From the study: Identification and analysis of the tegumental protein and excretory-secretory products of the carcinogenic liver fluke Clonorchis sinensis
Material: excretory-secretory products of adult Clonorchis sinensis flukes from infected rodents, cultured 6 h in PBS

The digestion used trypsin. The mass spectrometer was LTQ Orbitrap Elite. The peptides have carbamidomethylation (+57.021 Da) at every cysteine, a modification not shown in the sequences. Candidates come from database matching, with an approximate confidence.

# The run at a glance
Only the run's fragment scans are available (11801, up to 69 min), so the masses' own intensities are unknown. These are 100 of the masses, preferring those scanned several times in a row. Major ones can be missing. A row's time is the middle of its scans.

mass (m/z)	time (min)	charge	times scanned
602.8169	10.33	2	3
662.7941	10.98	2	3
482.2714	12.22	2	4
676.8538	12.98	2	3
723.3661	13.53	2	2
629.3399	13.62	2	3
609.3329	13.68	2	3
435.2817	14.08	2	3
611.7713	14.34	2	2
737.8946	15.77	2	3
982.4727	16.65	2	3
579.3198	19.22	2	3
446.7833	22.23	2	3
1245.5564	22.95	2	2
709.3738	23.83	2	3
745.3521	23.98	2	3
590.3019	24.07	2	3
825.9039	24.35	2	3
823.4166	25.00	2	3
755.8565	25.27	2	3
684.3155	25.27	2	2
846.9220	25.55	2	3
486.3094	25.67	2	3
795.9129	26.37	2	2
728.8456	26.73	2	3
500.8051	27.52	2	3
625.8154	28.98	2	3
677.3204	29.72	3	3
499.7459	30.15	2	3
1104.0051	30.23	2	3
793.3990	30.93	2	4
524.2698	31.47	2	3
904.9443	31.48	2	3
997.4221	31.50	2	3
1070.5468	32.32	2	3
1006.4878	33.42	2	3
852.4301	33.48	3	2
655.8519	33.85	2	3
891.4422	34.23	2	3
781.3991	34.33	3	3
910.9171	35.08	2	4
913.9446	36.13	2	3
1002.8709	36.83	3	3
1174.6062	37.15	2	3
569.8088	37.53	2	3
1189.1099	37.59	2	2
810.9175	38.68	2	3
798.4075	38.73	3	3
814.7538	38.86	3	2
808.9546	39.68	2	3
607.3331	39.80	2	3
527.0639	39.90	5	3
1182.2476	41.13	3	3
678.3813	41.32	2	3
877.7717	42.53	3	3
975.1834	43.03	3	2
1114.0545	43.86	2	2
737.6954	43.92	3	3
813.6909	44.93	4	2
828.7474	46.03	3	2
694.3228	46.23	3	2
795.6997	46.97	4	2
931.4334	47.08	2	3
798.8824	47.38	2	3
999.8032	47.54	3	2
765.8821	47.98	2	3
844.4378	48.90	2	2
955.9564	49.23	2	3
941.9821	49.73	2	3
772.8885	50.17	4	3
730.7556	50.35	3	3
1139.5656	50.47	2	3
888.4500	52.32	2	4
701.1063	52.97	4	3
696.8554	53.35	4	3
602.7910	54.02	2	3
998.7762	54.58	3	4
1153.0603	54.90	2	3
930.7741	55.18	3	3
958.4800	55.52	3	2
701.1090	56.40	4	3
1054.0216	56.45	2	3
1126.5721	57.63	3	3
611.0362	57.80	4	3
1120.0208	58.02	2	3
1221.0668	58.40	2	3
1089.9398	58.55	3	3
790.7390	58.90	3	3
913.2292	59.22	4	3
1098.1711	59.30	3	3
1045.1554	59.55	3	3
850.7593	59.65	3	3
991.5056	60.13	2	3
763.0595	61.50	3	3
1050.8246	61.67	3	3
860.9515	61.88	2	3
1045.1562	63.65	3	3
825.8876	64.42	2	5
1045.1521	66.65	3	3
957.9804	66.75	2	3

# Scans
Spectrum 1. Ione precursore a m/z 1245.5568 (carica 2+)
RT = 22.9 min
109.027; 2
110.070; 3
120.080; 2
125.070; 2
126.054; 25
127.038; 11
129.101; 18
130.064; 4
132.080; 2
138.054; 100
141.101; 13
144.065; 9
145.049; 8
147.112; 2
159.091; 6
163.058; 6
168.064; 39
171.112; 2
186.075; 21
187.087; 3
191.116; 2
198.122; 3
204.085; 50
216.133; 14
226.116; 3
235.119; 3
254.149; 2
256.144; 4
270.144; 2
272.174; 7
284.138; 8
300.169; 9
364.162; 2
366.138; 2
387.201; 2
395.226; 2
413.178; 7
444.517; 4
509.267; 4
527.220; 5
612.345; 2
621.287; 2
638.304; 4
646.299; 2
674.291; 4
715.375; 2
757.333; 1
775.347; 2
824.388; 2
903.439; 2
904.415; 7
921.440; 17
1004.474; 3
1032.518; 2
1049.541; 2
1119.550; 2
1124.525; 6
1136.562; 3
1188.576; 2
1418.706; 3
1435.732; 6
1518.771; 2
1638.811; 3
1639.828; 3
Annotation: F immonium (120.080), y_1-H2O+ (129.101), oxonium HexNAc fragment (138.054), oxonium HexNAc fragment (144.065), y_1+ (147.112), W immonium (159.091), oxonium HexNAc-2H2O (168.064), oxonium HexNAc-H2O (186.075), int SK-H2O (198.122), oxonium HexNAc (204.085), int SK (216.133), int PW-CO (256.144), a_2+ (272.174), int PW (284.138), b_2+ (300.169), oxonium HexHexNAc (366.138), b_3+ (387.201), y_3+ (395.226), int PWE (413.178), y_4+ (509.267), int PWEN (527.220), b_5+ (612.345), y_5-NH3+ (621.287), y_5+ (638.304), int PWENF (674.291), y_6+ (824.388), y_7-H2O+ (903.439), y_7-NH3+ (904.415), y_7+ (921.440), y_8-NH3+ (1032.518), y_8+ (1049.541), y_9-NH3+ (1119.550), y_9+ (1136.562), b_9+ (1188.576), Y0+ (1435.732), Y1+ (1638.811), Y1+ M+1 (1639.828)
Candidate sequences:
- LWSKPWEN(HexNAc2Hex4)FTK (strong, 90%)
From: Cystatin domain-containing protein (CSKR_110863, A0A8T1MS64)

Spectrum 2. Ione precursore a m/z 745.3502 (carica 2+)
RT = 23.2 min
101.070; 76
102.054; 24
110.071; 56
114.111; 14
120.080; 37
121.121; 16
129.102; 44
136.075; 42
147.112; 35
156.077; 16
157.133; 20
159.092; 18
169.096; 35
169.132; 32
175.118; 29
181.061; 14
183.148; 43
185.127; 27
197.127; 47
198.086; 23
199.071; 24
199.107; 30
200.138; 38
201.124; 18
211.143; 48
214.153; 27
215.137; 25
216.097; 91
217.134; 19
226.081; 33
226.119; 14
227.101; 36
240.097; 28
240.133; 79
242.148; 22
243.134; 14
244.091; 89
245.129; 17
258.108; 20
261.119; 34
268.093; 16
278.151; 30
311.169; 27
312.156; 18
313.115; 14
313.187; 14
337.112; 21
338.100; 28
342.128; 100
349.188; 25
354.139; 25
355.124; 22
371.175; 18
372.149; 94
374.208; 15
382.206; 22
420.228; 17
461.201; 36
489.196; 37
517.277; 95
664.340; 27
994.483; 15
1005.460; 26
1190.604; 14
Annotation: Q immonium (101.070), E immonium (102.054), F immonium (120.080), y_1-H2O+ (129.102), y_1+ (147.112), a_2+ (216.097), b_2-H2O+ (226.081), int PAA (240.133), b_2+ (244.091), y_2+ (278.151), int PED (342.128), y_3+ (349.188), b_3-H2O+ (354.139), b_3-NH3+ (355.124), int PAAM (371.175), b_3+ (372.149), y_4+ (420.228), int PEDF (489.196), y_5+ (517.277), y_6+ (664.340), y_9+ (1005.460)
Candidate sequences:
- NEQLPEDFPAAMK (very strong, 99%)
From: phosphoenolpyruvate carboxykinase (GTP) (CLF_103490, H2KQ97)

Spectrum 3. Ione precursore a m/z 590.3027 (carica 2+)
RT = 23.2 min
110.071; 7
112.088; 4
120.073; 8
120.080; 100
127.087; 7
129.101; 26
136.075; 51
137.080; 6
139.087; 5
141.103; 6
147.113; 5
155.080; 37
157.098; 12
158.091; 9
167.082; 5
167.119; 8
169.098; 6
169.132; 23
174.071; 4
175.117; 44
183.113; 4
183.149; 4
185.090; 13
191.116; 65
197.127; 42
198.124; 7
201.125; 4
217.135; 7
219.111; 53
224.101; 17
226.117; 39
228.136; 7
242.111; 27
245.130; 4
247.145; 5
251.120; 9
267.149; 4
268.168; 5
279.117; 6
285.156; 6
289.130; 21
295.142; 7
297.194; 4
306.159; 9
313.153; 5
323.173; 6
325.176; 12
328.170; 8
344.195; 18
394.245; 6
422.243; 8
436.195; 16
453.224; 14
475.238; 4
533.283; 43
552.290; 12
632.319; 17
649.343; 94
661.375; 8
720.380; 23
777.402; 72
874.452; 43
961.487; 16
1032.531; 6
Annotation: F immonium (120.080), int PG-CO (127.087), int PG (155.080), int SP-CO (157.098), y_1-NH3+ (158.091), int SP-H2O (167.082), int PV-CO (169.132), y_1+ (175.117), int SP (185.090), a_2+ (191.116), int PV (197.127), b_2+ (219.111), int SPG-H2O (224.101), int PGA (226.117), int SPG (242.111), int VF (247.145), y_2-NH3+ (289.130), y_2+ (306.159), y_5++ (325.176), int PVF (344.195), y_3-NH3+ (436.195), y_3+ (453.224), y_4+ (552.290), y_5-NH3+ (632.319), y_5+ (649.343), y_6+ (720.380), y_7+ (777.402), y_9+ (961.487), y_10+ (1032.531)
Candidate sequences:
- FASPGAPVFMR (very strong, 99%)
From: Cytidine deaminase (CLF_102855, G7YN75)

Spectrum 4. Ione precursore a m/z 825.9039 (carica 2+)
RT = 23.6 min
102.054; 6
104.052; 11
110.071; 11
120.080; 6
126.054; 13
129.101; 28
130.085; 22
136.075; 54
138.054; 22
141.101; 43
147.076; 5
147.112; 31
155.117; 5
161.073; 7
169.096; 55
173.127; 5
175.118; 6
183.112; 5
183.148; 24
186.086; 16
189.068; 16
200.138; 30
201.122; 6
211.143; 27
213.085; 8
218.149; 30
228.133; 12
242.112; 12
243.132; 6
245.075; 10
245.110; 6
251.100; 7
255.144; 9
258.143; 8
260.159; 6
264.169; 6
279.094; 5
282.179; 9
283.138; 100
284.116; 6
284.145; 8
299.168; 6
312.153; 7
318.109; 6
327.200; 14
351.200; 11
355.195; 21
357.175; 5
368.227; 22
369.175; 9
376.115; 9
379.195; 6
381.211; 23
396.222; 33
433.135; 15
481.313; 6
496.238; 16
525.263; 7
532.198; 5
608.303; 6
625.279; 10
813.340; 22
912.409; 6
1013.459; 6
Annotation: E immonium (102.054), M immonium (104.052), y_1-H2O+ (129.101), y_1-NH3+ (130.085), Y immonium (136.075), y_1+ (147.112), a_2+ (183.148), y_2-H2O+ (200.138), y_2-NH3+ (201.122), b_2+ (211.143), y_2+ (218.149), int TVG (258.143), b_3-H2O+ (264.169), b_3+ (282.179), int PAN (283.138), int ANI (299.168), int GME (318.109), int NIE (357.175), a_4+ (368.227), int MED (376.115), b_4-NH3+ (379.195), y_3+ (381.211), b_4+ (396.222), int GMED (433.135), y_4+ (496.238), int PANIE (525.263), y_5+ (625.279), y_7+ (813.340), y_8+ (912.409), y_9+ (1013.459)
Candidate sequences:
- IPANIETVGMEDYAK (very strong, 99%)
From: Transgelin (CLF_103269, H2KQ58)

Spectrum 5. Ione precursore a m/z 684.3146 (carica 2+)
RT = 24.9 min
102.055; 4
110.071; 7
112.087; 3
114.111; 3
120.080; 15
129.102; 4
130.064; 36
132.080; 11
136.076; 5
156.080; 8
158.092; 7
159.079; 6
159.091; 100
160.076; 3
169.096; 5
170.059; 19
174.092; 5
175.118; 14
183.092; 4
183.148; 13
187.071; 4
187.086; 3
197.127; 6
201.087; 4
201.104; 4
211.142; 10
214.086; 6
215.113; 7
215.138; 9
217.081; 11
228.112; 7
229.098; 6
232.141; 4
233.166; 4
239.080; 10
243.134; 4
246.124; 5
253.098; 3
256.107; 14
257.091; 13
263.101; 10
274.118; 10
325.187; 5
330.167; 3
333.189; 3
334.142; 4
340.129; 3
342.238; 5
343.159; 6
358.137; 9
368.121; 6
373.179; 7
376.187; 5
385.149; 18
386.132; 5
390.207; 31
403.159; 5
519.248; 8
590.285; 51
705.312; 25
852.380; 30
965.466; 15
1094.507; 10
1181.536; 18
Annotation: E immonium (102.055), R-NH3 immonium (112.087), F immonium (120.080), y_1-NH3+ (158.092), W immonium (159.091), y_1+ (175.118), int DA (187.071), int AE (201.087), y_2-NH3+ (215.113), int EL-CO (215.138), int SE (217.081), y_2+ (232.141), int EL (243.134), a_2+ (246.124), b_2-H2O+ (256.107), int FD (263.101), b_2+ (274.118), int SEL (330.167), y_3+ (333.189), y_4-NH3+ (373.179), int LFD (376.187), b_3-H2O+ (385.149), y_4+ (390.207), b_3+ (403.159), y_5+ (519.248), y_6+ (590.285), y_7+ (705.312), y_8+ (852.380), y_9+ (965.466), y_10+ (1094.507), y_11+ (1181.536)
Candidate sequences:
- WSELFDAEGTGR (very strong, 99%)
From: Tegument antigen (CLF_103889, H2KQG7)

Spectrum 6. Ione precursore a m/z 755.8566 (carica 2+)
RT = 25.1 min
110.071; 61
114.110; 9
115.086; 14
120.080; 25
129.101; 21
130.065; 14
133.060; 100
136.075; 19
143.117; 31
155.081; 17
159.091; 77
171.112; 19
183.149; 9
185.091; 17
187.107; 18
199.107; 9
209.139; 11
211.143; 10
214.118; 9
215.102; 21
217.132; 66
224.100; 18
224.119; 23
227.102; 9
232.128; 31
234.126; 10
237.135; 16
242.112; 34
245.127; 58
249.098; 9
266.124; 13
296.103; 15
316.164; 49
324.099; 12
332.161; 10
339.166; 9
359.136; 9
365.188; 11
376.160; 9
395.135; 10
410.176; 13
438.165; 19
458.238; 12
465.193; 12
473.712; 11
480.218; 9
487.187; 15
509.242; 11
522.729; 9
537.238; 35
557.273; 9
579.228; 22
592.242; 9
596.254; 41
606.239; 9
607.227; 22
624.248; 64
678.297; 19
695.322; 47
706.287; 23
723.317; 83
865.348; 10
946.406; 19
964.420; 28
Annotation: H immonium (110.071), F immonium (120.080), y_1+ (133.060), int AV-CO (143.117), int PG (155.081), W immonium (159.091), int AV (171.112), int SP (185.091), int HV-CO (209.139), y_2-H2O+ (214.118), y_2-NH3+ (215.102), int PF-CO (217.132), int PGS-H2O (224.100), y_2+ (232.128), int HV (237.135), int PGS (242.112), int PF (245.127), int QH (266.124), int PFA (316.164), int SPF (332.161), int PGSP (339.166), b_3+ (359.136), int QHV (365.188), b_9-H2O++ (473.712), int DQHV (480.218), b_4+ (487.187), b_10-NH3++ (522.729), a_5+ (596.254), b_5-H2O+ (606.239), b_5-NH3+ (607.227), b_5+ (624.248), a_6+ (695.322), b_6-NH3+ (706.287), b_6+ (723.317), b_9-H2O+ (946.406), b_9+ (964.420)
Candidate sequences:
- WGDQHVPGSPFAVN (very strong, 99%)
From: Filamin (CLF_101494, G7Y5W0)

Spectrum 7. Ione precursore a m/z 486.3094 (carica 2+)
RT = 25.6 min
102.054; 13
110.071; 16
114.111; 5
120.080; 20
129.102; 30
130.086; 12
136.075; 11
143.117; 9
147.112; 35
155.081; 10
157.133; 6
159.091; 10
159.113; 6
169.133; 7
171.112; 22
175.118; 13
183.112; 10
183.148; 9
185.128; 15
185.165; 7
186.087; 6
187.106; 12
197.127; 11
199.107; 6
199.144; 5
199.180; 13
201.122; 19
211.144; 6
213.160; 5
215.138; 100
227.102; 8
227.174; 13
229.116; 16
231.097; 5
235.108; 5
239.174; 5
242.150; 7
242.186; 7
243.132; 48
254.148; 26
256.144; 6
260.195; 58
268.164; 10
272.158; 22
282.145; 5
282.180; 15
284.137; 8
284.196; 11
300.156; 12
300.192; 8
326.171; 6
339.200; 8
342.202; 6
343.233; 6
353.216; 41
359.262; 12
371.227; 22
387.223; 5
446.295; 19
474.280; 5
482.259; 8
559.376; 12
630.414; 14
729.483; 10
Annotation: E immonium (102.054), y_1-H2O+ (129.102), y_1-NH3+ (130.086), y_1+ (147.112), a_2+ (215.138), y_2-H2O+ (242.186), b_2+ (243.132), int ALS-H2O (254.148), y_2+ (260.195), int ALS (272.158), int EVA-H2O (282.145), int LSV-H2O (282.180), int VAL (284.196), int EVA (300.156), int LSV (300.192), b_3+ (342.202), y_3+ (359.262), int VALS (371.227), y_4+ (446.295), y_5+ (559.376), y_6+ (630.414), y_7+ (729.483)
Candidate sequences:
- LEVALSVLK (very strong, 99%)
From: Glutathione S-transferase omega-1 (CLF_105893, H2KTR3)

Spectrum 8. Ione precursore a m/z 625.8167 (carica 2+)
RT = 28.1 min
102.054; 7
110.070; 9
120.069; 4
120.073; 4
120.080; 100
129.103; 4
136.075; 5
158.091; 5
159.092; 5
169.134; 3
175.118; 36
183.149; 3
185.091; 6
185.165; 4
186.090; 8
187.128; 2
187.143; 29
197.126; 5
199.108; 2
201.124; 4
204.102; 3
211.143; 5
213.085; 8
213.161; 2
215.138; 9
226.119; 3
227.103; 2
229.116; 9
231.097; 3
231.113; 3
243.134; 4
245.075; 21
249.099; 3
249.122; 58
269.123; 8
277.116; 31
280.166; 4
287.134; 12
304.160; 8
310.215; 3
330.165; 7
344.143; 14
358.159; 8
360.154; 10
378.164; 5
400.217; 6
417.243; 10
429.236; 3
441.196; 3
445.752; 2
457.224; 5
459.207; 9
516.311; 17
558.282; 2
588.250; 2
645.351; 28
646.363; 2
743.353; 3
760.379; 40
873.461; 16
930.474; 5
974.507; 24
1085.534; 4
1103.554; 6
Annotation: E immonium (102.054), F immonium (120.080), y_1-NH3+ (158.091), y_1+ (175.118), int TI-CO (187.143), int TI-H2O (197.126), int ID-CO (201.124), int ET-H2O (213.085), int TI (215.138), int ID (229.116), int ET (231.097), int IE (243.134), int DE (245.075), a_2+ (249.122), b_2+ (277.116), y_2-NH3+ (287.134), y_2+ (304.160), int TID (330.165), int DEV (344.143), int IDE (358.159), b_3-H2O+ (360.154), b_3+ (378.164), y_3-NH3+ (400.217), y_3+ (417.243), int IDEV (457.224), int ETID (459.207), y_4+ (516.311), y_5+ (645.351), y_6-NH3+ (743.353), y_6+ (760.379), y_7+ (873.461), y_8+ (974.507), y_9-H2O+ (1085.534), y_9+ (1103.554)
Candidate sequences:
- FETIDEVIER (very strong, 99%)
From: Retinal dehydrogenase 1 (CLF_103565, G7Y9X8)

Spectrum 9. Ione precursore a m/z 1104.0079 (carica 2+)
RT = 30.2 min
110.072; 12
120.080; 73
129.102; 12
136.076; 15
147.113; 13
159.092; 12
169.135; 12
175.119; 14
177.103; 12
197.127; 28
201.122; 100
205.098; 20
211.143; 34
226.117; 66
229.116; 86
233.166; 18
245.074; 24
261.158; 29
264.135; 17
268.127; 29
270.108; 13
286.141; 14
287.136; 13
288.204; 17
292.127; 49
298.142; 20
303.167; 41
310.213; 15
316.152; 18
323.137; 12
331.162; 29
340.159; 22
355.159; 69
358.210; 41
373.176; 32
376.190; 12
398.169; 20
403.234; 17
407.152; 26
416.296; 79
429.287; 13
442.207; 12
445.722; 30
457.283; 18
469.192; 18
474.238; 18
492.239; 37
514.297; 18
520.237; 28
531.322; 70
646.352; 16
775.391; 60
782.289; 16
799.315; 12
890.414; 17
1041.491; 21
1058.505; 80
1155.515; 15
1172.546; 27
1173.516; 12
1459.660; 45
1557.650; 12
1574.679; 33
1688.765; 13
Annotation: F immonium (120.080), y_1-H2O+ (129.102), y_1+ (147.113), int GF-CO (177.103), a_2+ (201.122), int GF (205.098), b_2+ (229.116), int FI-CO (233.166), int DE (245.074), int FI (261.158), int SGF (292.127), b_3-H2O+ (298.142), b_3+ (316.152), b_4-H2O+ (355.159), b_4+ (373.176), y_3+ (416.296), a_5+ (492.239), y_4-NH3+ (514.297), b_5+ (520.237), y_4+ (531.322), y_5+ (646.352), y_6+ (775.391), y_7+ (890.414), y_9-NH3+ (1041.491), y_9+ (1058.505), y_10-NH3+ (1155.515), y_10+ (1172.546), y_13+ (1459.660), y_14-NH3+ (1557.650), y_14+ (1574.679)
Candidate sequences:
- DLSGFIDGTENPADEDDRIK (very strong, 99%)
From: Dye-decolorizing peroxidase YfeX (CSKR_106515, A0A419PJB7)

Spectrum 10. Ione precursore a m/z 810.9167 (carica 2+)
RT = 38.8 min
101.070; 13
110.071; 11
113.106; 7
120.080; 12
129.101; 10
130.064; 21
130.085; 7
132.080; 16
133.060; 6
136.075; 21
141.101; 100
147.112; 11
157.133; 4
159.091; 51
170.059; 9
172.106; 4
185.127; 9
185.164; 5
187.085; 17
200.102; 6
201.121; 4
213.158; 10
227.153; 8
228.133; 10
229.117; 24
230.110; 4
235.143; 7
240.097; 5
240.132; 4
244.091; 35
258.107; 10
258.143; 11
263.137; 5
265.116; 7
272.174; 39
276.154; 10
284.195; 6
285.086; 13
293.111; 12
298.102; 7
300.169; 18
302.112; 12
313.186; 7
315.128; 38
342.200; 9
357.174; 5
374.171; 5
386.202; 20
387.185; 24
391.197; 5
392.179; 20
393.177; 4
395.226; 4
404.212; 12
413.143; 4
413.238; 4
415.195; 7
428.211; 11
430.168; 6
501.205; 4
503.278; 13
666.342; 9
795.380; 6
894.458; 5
Annotation: Q immonium (101.070), y_1-H2O+ (129.101), y_1-NH3+ (130.085), Y immonium (136.075), y_1+ (147.112), W immonium (159.091), y_2-H2O+ (258.143), a_2+ (272.174), y_2+ (276.154), int AIV (284.195), b_2+ (300.169), int QAI (313.186), int DQA (315.128), int IVE (342.200), int VQE (357.174), int VEY-H2O (374.171), y_3-H2O+ (386.202), y_3-NH3+ (387.185), int YVQ (391.197), int VEY (392.179), y_3+ (404.212), int AIVE (413.238), b_3+ (415.195), int DQAI (428.211), int WDQ (430.168), int WDQA (501.205), y_4+ (503.278), y_5+ (666.342), y_6+ (795.380), y_7+ (894.458)
Candidate sequences:
- LWDQAIVEYVQEK (very strong, 99%)
From: Fructose-1,6-bisphosphatase (CSKR_102723, A0A8T1LTZ9)

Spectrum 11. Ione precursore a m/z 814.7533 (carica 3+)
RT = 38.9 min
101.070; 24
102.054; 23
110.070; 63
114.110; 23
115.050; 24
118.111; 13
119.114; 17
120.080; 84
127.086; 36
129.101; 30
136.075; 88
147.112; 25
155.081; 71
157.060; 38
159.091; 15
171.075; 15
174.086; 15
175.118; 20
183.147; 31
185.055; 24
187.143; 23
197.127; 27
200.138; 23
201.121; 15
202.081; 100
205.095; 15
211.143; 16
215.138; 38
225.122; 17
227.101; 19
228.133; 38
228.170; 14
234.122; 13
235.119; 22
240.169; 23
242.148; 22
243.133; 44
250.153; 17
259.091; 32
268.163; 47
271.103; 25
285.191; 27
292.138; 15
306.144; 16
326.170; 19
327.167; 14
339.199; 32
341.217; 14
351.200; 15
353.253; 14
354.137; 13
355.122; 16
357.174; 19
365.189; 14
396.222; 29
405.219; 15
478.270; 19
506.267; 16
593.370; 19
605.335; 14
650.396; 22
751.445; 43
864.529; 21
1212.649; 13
Annotation: E immonium (102.054), H immonium (110.070), F immonium (120.080), y_1-H2O+ (129.101), y_1+ (147.112), a_2+ (174.086), b_2-NH3+ (185.055), b_2+ (202.081), y_2-H2O+ (228.170), b_3-H2O+ (271.103), int GPH (292.138), int LNL (341.217), int ELN (357.174), y_5+ (593.370), y_6+ (650.396), y_7+ (751.445), y_8+ (864.529)
Candidate sequences:
- SNSTLEELNLESNFITGPHLVK (strong, 90%)
From: Tropomodulin (CLF_105755, G7YE54)

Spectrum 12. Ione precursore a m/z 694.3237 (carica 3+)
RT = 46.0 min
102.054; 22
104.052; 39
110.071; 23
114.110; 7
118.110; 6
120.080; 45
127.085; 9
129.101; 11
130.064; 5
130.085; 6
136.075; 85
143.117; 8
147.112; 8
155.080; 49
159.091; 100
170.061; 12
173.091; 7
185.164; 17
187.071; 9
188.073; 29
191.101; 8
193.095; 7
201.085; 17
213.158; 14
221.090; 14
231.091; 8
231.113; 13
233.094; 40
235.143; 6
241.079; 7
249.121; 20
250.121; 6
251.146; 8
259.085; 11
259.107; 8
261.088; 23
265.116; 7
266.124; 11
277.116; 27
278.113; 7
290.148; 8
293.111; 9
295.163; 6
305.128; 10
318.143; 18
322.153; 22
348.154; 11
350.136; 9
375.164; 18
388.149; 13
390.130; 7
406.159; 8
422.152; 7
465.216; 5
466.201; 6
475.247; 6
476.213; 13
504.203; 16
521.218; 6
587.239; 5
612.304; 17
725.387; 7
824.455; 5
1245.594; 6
Annotation: E immonium (102.054), M immonium (104.052), H immonium (110.071), F immonium (120.080), y_1-H2O+ (129.101), y_1-NH3+ (130.085), Y immonium (136.075), y_1+ (147.112), a_2+ (233.094), b_2+ (261.088), int FEA (348.154), int EEF-H2O (388.149), b_3+ (390.130), int EEF (406.159), int YEE (422.152), int HQAE (466.201), y_4+ (475.247), int VYEE (521.218), y_5+ (612.304), y_6+ (725.387), y_7+ (824.455), y_10+ (1245.594)
Candidate sequences:
- MEEFEAVYEEVLHQAEK (very strong, 99%)
From: Cystathionine gamma-lyase (CSKR_101598, A0A8T1M4K3)

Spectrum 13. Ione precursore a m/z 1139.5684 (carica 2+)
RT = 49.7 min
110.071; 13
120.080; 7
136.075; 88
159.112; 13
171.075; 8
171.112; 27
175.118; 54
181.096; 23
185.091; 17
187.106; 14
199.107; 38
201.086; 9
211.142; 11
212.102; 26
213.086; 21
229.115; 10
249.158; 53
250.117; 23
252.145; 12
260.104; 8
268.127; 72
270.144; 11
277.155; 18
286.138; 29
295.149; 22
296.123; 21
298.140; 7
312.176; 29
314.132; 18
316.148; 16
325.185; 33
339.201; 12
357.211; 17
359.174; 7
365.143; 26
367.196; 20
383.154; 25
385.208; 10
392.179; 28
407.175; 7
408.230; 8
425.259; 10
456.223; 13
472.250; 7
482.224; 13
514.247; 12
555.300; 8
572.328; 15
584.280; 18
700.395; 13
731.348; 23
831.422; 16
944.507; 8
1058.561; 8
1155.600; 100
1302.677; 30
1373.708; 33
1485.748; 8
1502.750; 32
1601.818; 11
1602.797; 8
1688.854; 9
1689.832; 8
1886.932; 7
Annotation: H immonium (110.071), F immonium (120.080), Y immonium (136.075), int SV-CO (159.112), int PT-CO (171.112), y_1+ (175.118), int PT-H2O (181.096), int DP-CO (185.091), int SV (187.106), int PT (199.107), int EA (201.086), int PN (212.102), int DP (213.086), int LD (229.115), a_2+ (249.158), int MQ (260.104), int PTS-H2O (268.127), b_2+ (277.155), int PTS (286.138), y_2-NH3+ (295.149), int DPT-H2O (296.123), int SVE-H2O (298.140), y_2+ (312.176), int DPT (314.132), int SVE (316.148), int PNL (325.185), int NLM (359.174), int PTSV (385.208), b_3+ (392.179), int MQF (407.175), y_3-NH3+ (408.230), y_3+ (425.259), int PNLM (456.223), int FPNL (472.250), int PTSVE (514.247), y_4-NH3+ (555.300), y_4+ (572.328), int PNLMQ (584.280), y_5+ (700.395), int PNLMQF (731.348), y_6+ (831.422), y_7+ (944.507), y_8+ (1058.561), y_9+ (1155.600), y_10+ (1302.677), y_11+ (1373.708), y_12+ (1502.750), y_13+ (1601.818), y_14+ (1688.854), y_16+ (1886.932)
Candidate sequences:
- YLDPTSVEAFPNLMQFIHR (very strong, 99%)
From: glutathione transferase (CSKR_111935, Q25595)

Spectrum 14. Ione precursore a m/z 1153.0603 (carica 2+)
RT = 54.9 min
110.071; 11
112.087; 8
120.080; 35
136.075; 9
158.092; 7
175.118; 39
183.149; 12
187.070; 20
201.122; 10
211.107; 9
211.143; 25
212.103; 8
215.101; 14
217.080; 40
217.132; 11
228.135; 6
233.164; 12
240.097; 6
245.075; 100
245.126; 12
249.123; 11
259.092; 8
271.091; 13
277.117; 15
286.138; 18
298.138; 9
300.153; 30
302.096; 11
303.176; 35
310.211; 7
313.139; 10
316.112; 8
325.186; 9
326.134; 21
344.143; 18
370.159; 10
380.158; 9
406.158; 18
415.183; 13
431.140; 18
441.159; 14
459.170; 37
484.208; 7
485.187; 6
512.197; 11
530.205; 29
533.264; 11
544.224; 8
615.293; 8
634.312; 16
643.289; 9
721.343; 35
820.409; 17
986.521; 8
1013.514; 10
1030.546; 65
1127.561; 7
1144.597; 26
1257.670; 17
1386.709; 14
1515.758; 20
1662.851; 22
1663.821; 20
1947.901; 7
Annotation: R-NH3 immonium (112.087), F immonium (120.080), y_1-NH3+ (158.092), y_1+ (175.118), int PL-CO (183.149), int DA (187.070), int PL (211.143), int NP (212.103), int VD (215.101), a_2+ (217.080), int LN (228.135), b_2+ (245.075), int FE-CO (249.123), int EE (259.092), int FE (277.117), int VDA (286.138), int DAL (300.153), y_2+ (303.176), int PLV (310.211), int LNP (325.186), b_3-H2O+ (326.134), b_3+ (344.143), int FEE (406.158), int EVDA (415.183), b_4-H2O+ (441.159), b_4+ (459.170), b_5-H2O+ (512.197), b_5+ (530.205), y_4+ (533.264), a_6+ (615.293), y_5+ (634.312), b_6+ (643.289), y_6+ (721.343), y_7+ (820.409), y_9-NH3+ (1013.514), y_9+ (1030.546), y_10-NH3+ (1127.561), y_10+ (1144.597), y_11+ (1257.670), y_12+ (1386.709), y_13+ (1515.758)
Candidate sequences:
- DEVDALFEELNPLVSTTEQR (very strong, 99%)
From: Myoglobin (CSKR_112293, Q8T6J8)

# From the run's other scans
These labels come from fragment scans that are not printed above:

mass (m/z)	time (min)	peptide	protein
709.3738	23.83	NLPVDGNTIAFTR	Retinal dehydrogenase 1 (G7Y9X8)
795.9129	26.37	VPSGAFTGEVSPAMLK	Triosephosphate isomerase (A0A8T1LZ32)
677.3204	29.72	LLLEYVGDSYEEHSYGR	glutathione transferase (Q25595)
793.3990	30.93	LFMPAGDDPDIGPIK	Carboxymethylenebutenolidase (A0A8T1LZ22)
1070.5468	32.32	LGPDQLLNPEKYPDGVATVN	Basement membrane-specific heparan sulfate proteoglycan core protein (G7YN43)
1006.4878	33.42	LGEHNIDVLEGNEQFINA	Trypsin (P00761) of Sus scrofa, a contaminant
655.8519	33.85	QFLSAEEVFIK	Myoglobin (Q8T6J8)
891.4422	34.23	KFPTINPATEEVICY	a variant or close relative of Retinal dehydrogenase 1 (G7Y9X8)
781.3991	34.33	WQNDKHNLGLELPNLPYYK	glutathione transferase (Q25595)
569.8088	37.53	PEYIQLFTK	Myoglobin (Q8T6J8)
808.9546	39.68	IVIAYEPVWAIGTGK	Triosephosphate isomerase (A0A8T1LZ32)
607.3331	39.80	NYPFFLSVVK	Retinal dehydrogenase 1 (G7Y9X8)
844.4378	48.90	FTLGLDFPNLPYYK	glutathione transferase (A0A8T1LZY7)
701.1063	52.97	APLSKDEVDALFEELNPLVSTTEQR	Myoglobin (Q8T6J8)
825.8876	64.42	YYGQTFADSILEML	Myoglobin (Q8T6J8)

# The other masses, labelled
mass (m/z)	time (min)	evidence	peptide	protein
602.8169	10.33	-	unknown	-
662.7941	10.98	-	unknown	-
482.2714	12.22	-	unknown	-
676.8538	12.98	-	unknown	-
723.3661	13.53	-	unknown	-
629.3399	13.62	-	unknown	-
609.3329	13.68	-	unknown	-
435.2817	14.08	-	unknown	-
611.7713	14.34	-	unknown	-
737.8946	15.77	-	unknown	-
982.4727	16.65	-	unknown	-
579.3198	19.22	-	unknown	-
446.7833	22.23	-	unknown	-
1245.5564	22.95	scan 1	LWSKPWEN(HexNAc2Hex4)FTK	Cystatin domain-containing protein (A0A8T1MS64)
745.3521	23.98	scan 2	NEQLPEDFPAAMK	phosphoenolpyruvate carboxykinase (GTP) (H2KQ97)
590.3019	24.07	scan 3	FASPGAPVFMR	Cytidine deaminase (G7YN75)
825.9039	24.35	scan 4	IPANIETVGMEDYAK	Transgelin (H2KQ58)
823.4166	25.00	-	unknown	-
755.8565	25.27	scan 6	WGDQHVPGSPFAVN	Filamin (G7Y5W0)
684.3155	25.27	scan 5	WSELFDAEGTGR	Tegument antigen (H2KQG7)
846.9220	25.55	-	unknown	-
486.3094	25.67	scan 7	LEVALSVLK	Glutathione S-transferase omega-1 (H2KTR3)
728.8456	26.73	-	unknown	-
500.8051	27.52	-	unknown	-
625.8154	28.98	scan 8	FETIDEVIER	Retinal dehydrogenase 1 (G7Y9X8)
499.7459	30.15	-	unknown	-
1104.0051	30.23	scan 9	DLSGFIDGTENPADEDDRIK	Dye-decolorizing peroxidase YfeX (A0A419PJB7)
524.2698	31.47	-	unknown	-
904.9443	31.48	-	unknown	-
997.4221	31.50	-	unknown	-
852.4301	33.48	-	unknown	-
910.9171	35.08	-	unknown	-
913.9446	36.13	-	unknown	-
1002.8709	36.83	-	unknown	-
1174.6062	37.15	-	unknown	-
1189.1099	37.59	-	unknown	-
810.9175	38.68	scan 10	LWDQAIVEYVQEK	Fructose-1,6-bisphosphatase (A0A8T1LTZ9)
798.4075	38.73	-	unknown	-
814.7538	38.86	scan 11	SNSTLEELNLESNFITGPHLVK	Tropomodulin (G7YE54)
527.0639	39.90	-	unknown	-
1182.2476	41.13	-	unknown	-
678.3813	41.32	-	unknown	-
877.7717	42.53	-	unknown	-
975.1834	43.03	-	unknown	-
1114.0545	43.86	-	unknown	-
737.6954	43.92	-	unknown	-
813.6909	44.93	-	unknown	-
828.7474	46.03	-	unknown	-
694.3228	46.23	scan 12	MEEFEAVYEEVLHQAEK	Cystathionine gamma-lyase (A0A8T1M4K3)
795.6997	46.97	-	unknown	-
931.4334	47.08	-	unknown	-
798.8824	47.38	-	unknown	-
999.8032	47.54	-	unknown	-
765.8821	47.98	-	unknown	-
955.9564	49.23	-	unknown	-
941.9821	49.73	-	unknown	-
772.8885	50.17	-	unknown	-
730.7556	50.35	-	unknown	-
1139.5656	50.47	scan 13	YLDPTSVEAFPNLMQFIHR	glutathione transferase (Q25595)
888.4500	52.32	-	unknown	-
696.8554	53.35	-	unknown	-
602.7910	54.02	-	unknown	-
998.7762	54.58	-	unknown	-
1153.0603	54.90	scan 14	DEVDALFEELNPLVSTTEQR	Myoglobin (Q8T6J8)
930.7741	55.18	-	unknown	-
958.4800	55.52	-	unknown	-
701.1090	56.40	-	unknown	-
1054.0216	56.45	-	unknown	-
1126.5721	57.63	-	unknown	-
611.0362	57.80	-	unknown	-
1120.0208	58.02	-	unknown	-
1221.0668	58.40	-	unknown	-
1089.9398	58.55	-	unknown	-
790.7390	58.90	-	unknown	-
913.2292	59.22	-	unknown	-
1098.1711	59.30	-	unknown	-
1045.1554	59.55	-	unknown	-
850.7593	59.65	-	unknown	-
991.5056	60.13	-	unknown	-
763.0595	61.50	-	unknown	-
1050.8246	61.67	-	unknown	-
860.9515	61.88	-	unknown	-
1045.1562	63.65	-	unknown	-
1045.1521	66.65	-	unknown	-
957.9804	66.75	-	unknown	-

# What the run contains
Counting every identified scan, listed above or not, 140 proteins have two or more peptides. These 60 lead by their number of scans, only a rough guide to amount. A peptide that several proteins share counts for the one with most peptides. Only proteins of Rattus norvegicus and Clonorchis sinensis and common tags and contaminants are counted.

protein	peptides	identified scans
Myoglobin (CSKR_112293, Q8T6J8)	39	141
Basement membrane-specific heparan sulfate proteoglycan core protein (CLF_102536, G7YN43)	60	89
Retinal dehydrogenase 1 (CLF_103565, G7Y9X8)	40	77
glutathione transferase (CSKR_111935, Q25595)	25	72
Streptavidin (P22629, Streptomyces avidinii), a common contaminant	4	43
Cystein protease (Q9NJW0)	11	42
Prostaglandin-H2 D-isomerase (CLF_113114, H2KVT7)	20	40
Cystathionine beta-synthase (CSKR_113696, A0A8T1MXP9)	18	33
Enolase (CSKR_100503, A0A8T1M165)	9	27
glutathione transferase (CSKR_110693, A0A8T1LZY7)	10	23
Cystathionine gamma-lyase (CSKR_101598, A0A8T1M4K3)	11	21
Filamin (CLF_101494, G7Y5W0)	17	20
Dye-decolorizing peroxidase YfeX (CSKR_106515, A0A419PJB7)	14	20
Cystatin domain-containing protein (CSKR_110863, A0A8T1MS64)	14	19
Actin-1 (CSKR_110907, A0A419PSM3)	8	18
Sarcoplasmic calcium-binding protein (CLF_100949, H2KNY0)	14	16
Glutathione S-transferase omega-1 (CLF_105893, H2KTR3)	11	16
Triosephosphate isomerase (CSKR_103624, A0A8T1LZ32)	9	16
Fructose-bisphosphate aldolase (CSKR_113606, A0A8T1MDJ1)	11	14
Thioredoxin (CSKR_111176, A0A419QG92)	9	14
phosphoenolpyruvate carboxykinase (GTP) (CLF_103490, H2KQ97)	8	14
Fructose-1,6-bisphosphatase (CSKR_102723, A0A8T1LTZ9)	9	13
Formiminoglutamase (CLF_106198, G7YES7)	8	13
beta-N-acetylhexosaminidase (CSKR_107097, A0A8T1MII2)	10	12
Uncharacterized protein (CSKR_112385, A0A8T1MWQ1)	9	12
Ig-like domain-containing protein (CSKR_107278, A0A8T1M2Y2)	8	12
Annexin (CLF_101908, G7Y6U9)	8	12
Titin (CSKR_103639, A0A8T1LZM1)	6	12
Glutathione peroxidase (PHGPx3, A0SWW1)	4	12
Fructose-bisphosphate aldolase (CLF_111921, G7YM44)	9	11
Uncharacterized protein (CLF_104621, G7YNX5)	6	11
Calpain, variant 2 (CSKR_111156, A0A8T1MXU0)	9	10
Regulator of microtubule dynamics protein 1 (CSKR_105347, A0A8T1MPV4)	8	10
Carboxymethylenebutenolidase (CSKR_110782, A0A8T1LZ22)	7	10
Trypsin (P00761, Sus scrofa), a common contaminant	3	10
Annexin (CLF_101909, H2KPF9)	8	9
Hemoglobinase (CSKR_101212, A0A8T1MKT2)	5	9
Endophilin-B1 (CSKR_103167, A0A3R7CWF3)	5	9
Cystatin-A/B (CLF_105079, H2KQZ2)	4	9
Serine/threonine-protein phosphatase cpped1 (CSKR_114231, A0A3R7DG55)	7	8
Cytidine deaminase (CLF_102855, G7YN75)	7	8
Lysosomal alpha-glucosidase (CSKR_105949, A0A419PZA5)	6	8
NADH-cytochrome b5 reductase (CSKR_104453, A0A3R7DDF7)	6	8
Heat shock cognate 71 kDa protein (CSKR_106185, A0A3R7EPR5)	5	8
fumarate hydratase (CSKR_110661, A0A419PP94)	5	8
Myophilin (CSKR_111833, A0A8T1M634)	4	8
Uncharacterized protein (CSKR_110861, A0A8T1MT32)	7	7
14 kDa fatty acid-binding protein (CSKR_110663, A0A8T1MT29)	5	7
Fatty acid-binding protein type 3 (CSKR_203997, A0A8T1MT34)	5	7
Thioredoxin peroxidase (CLF_110816, H2KUZ0)	2	7
Titin (CLF_107077, G7YG49)	6	6
Tyrosine 3-monooxygenase/tryptophan 5-monooxygenase activation protein (CLF_100013, H2KNF5)	5	6
Phospholipase B-like (CLF_109833, G7YJV2)	4	6
Cathepsin C (CLF_111062, G7YUA0)	4	6
Elongation factor 1-alpha (CLF_109937, B1WA65)	3	6
Calponin (CLF_102832, H2KPZ5)	3	6
Thioredoxin domain-containing protein 17 (CSKR_101005, A0A8T1M941)	5	5
Glutathione S-transferase class-mu 28 kDa isozyme (CSKR_106251, A0A8T1MWE2)	5	5
N(4)-(Beta-N-acetylglucosaminyl)-L-asparaginase (CSKR_203949, A0A8T1MIU9)	4	5
GTP:AMP phosphotransferase, mitochondrial (AK3, Q564A6)	4	5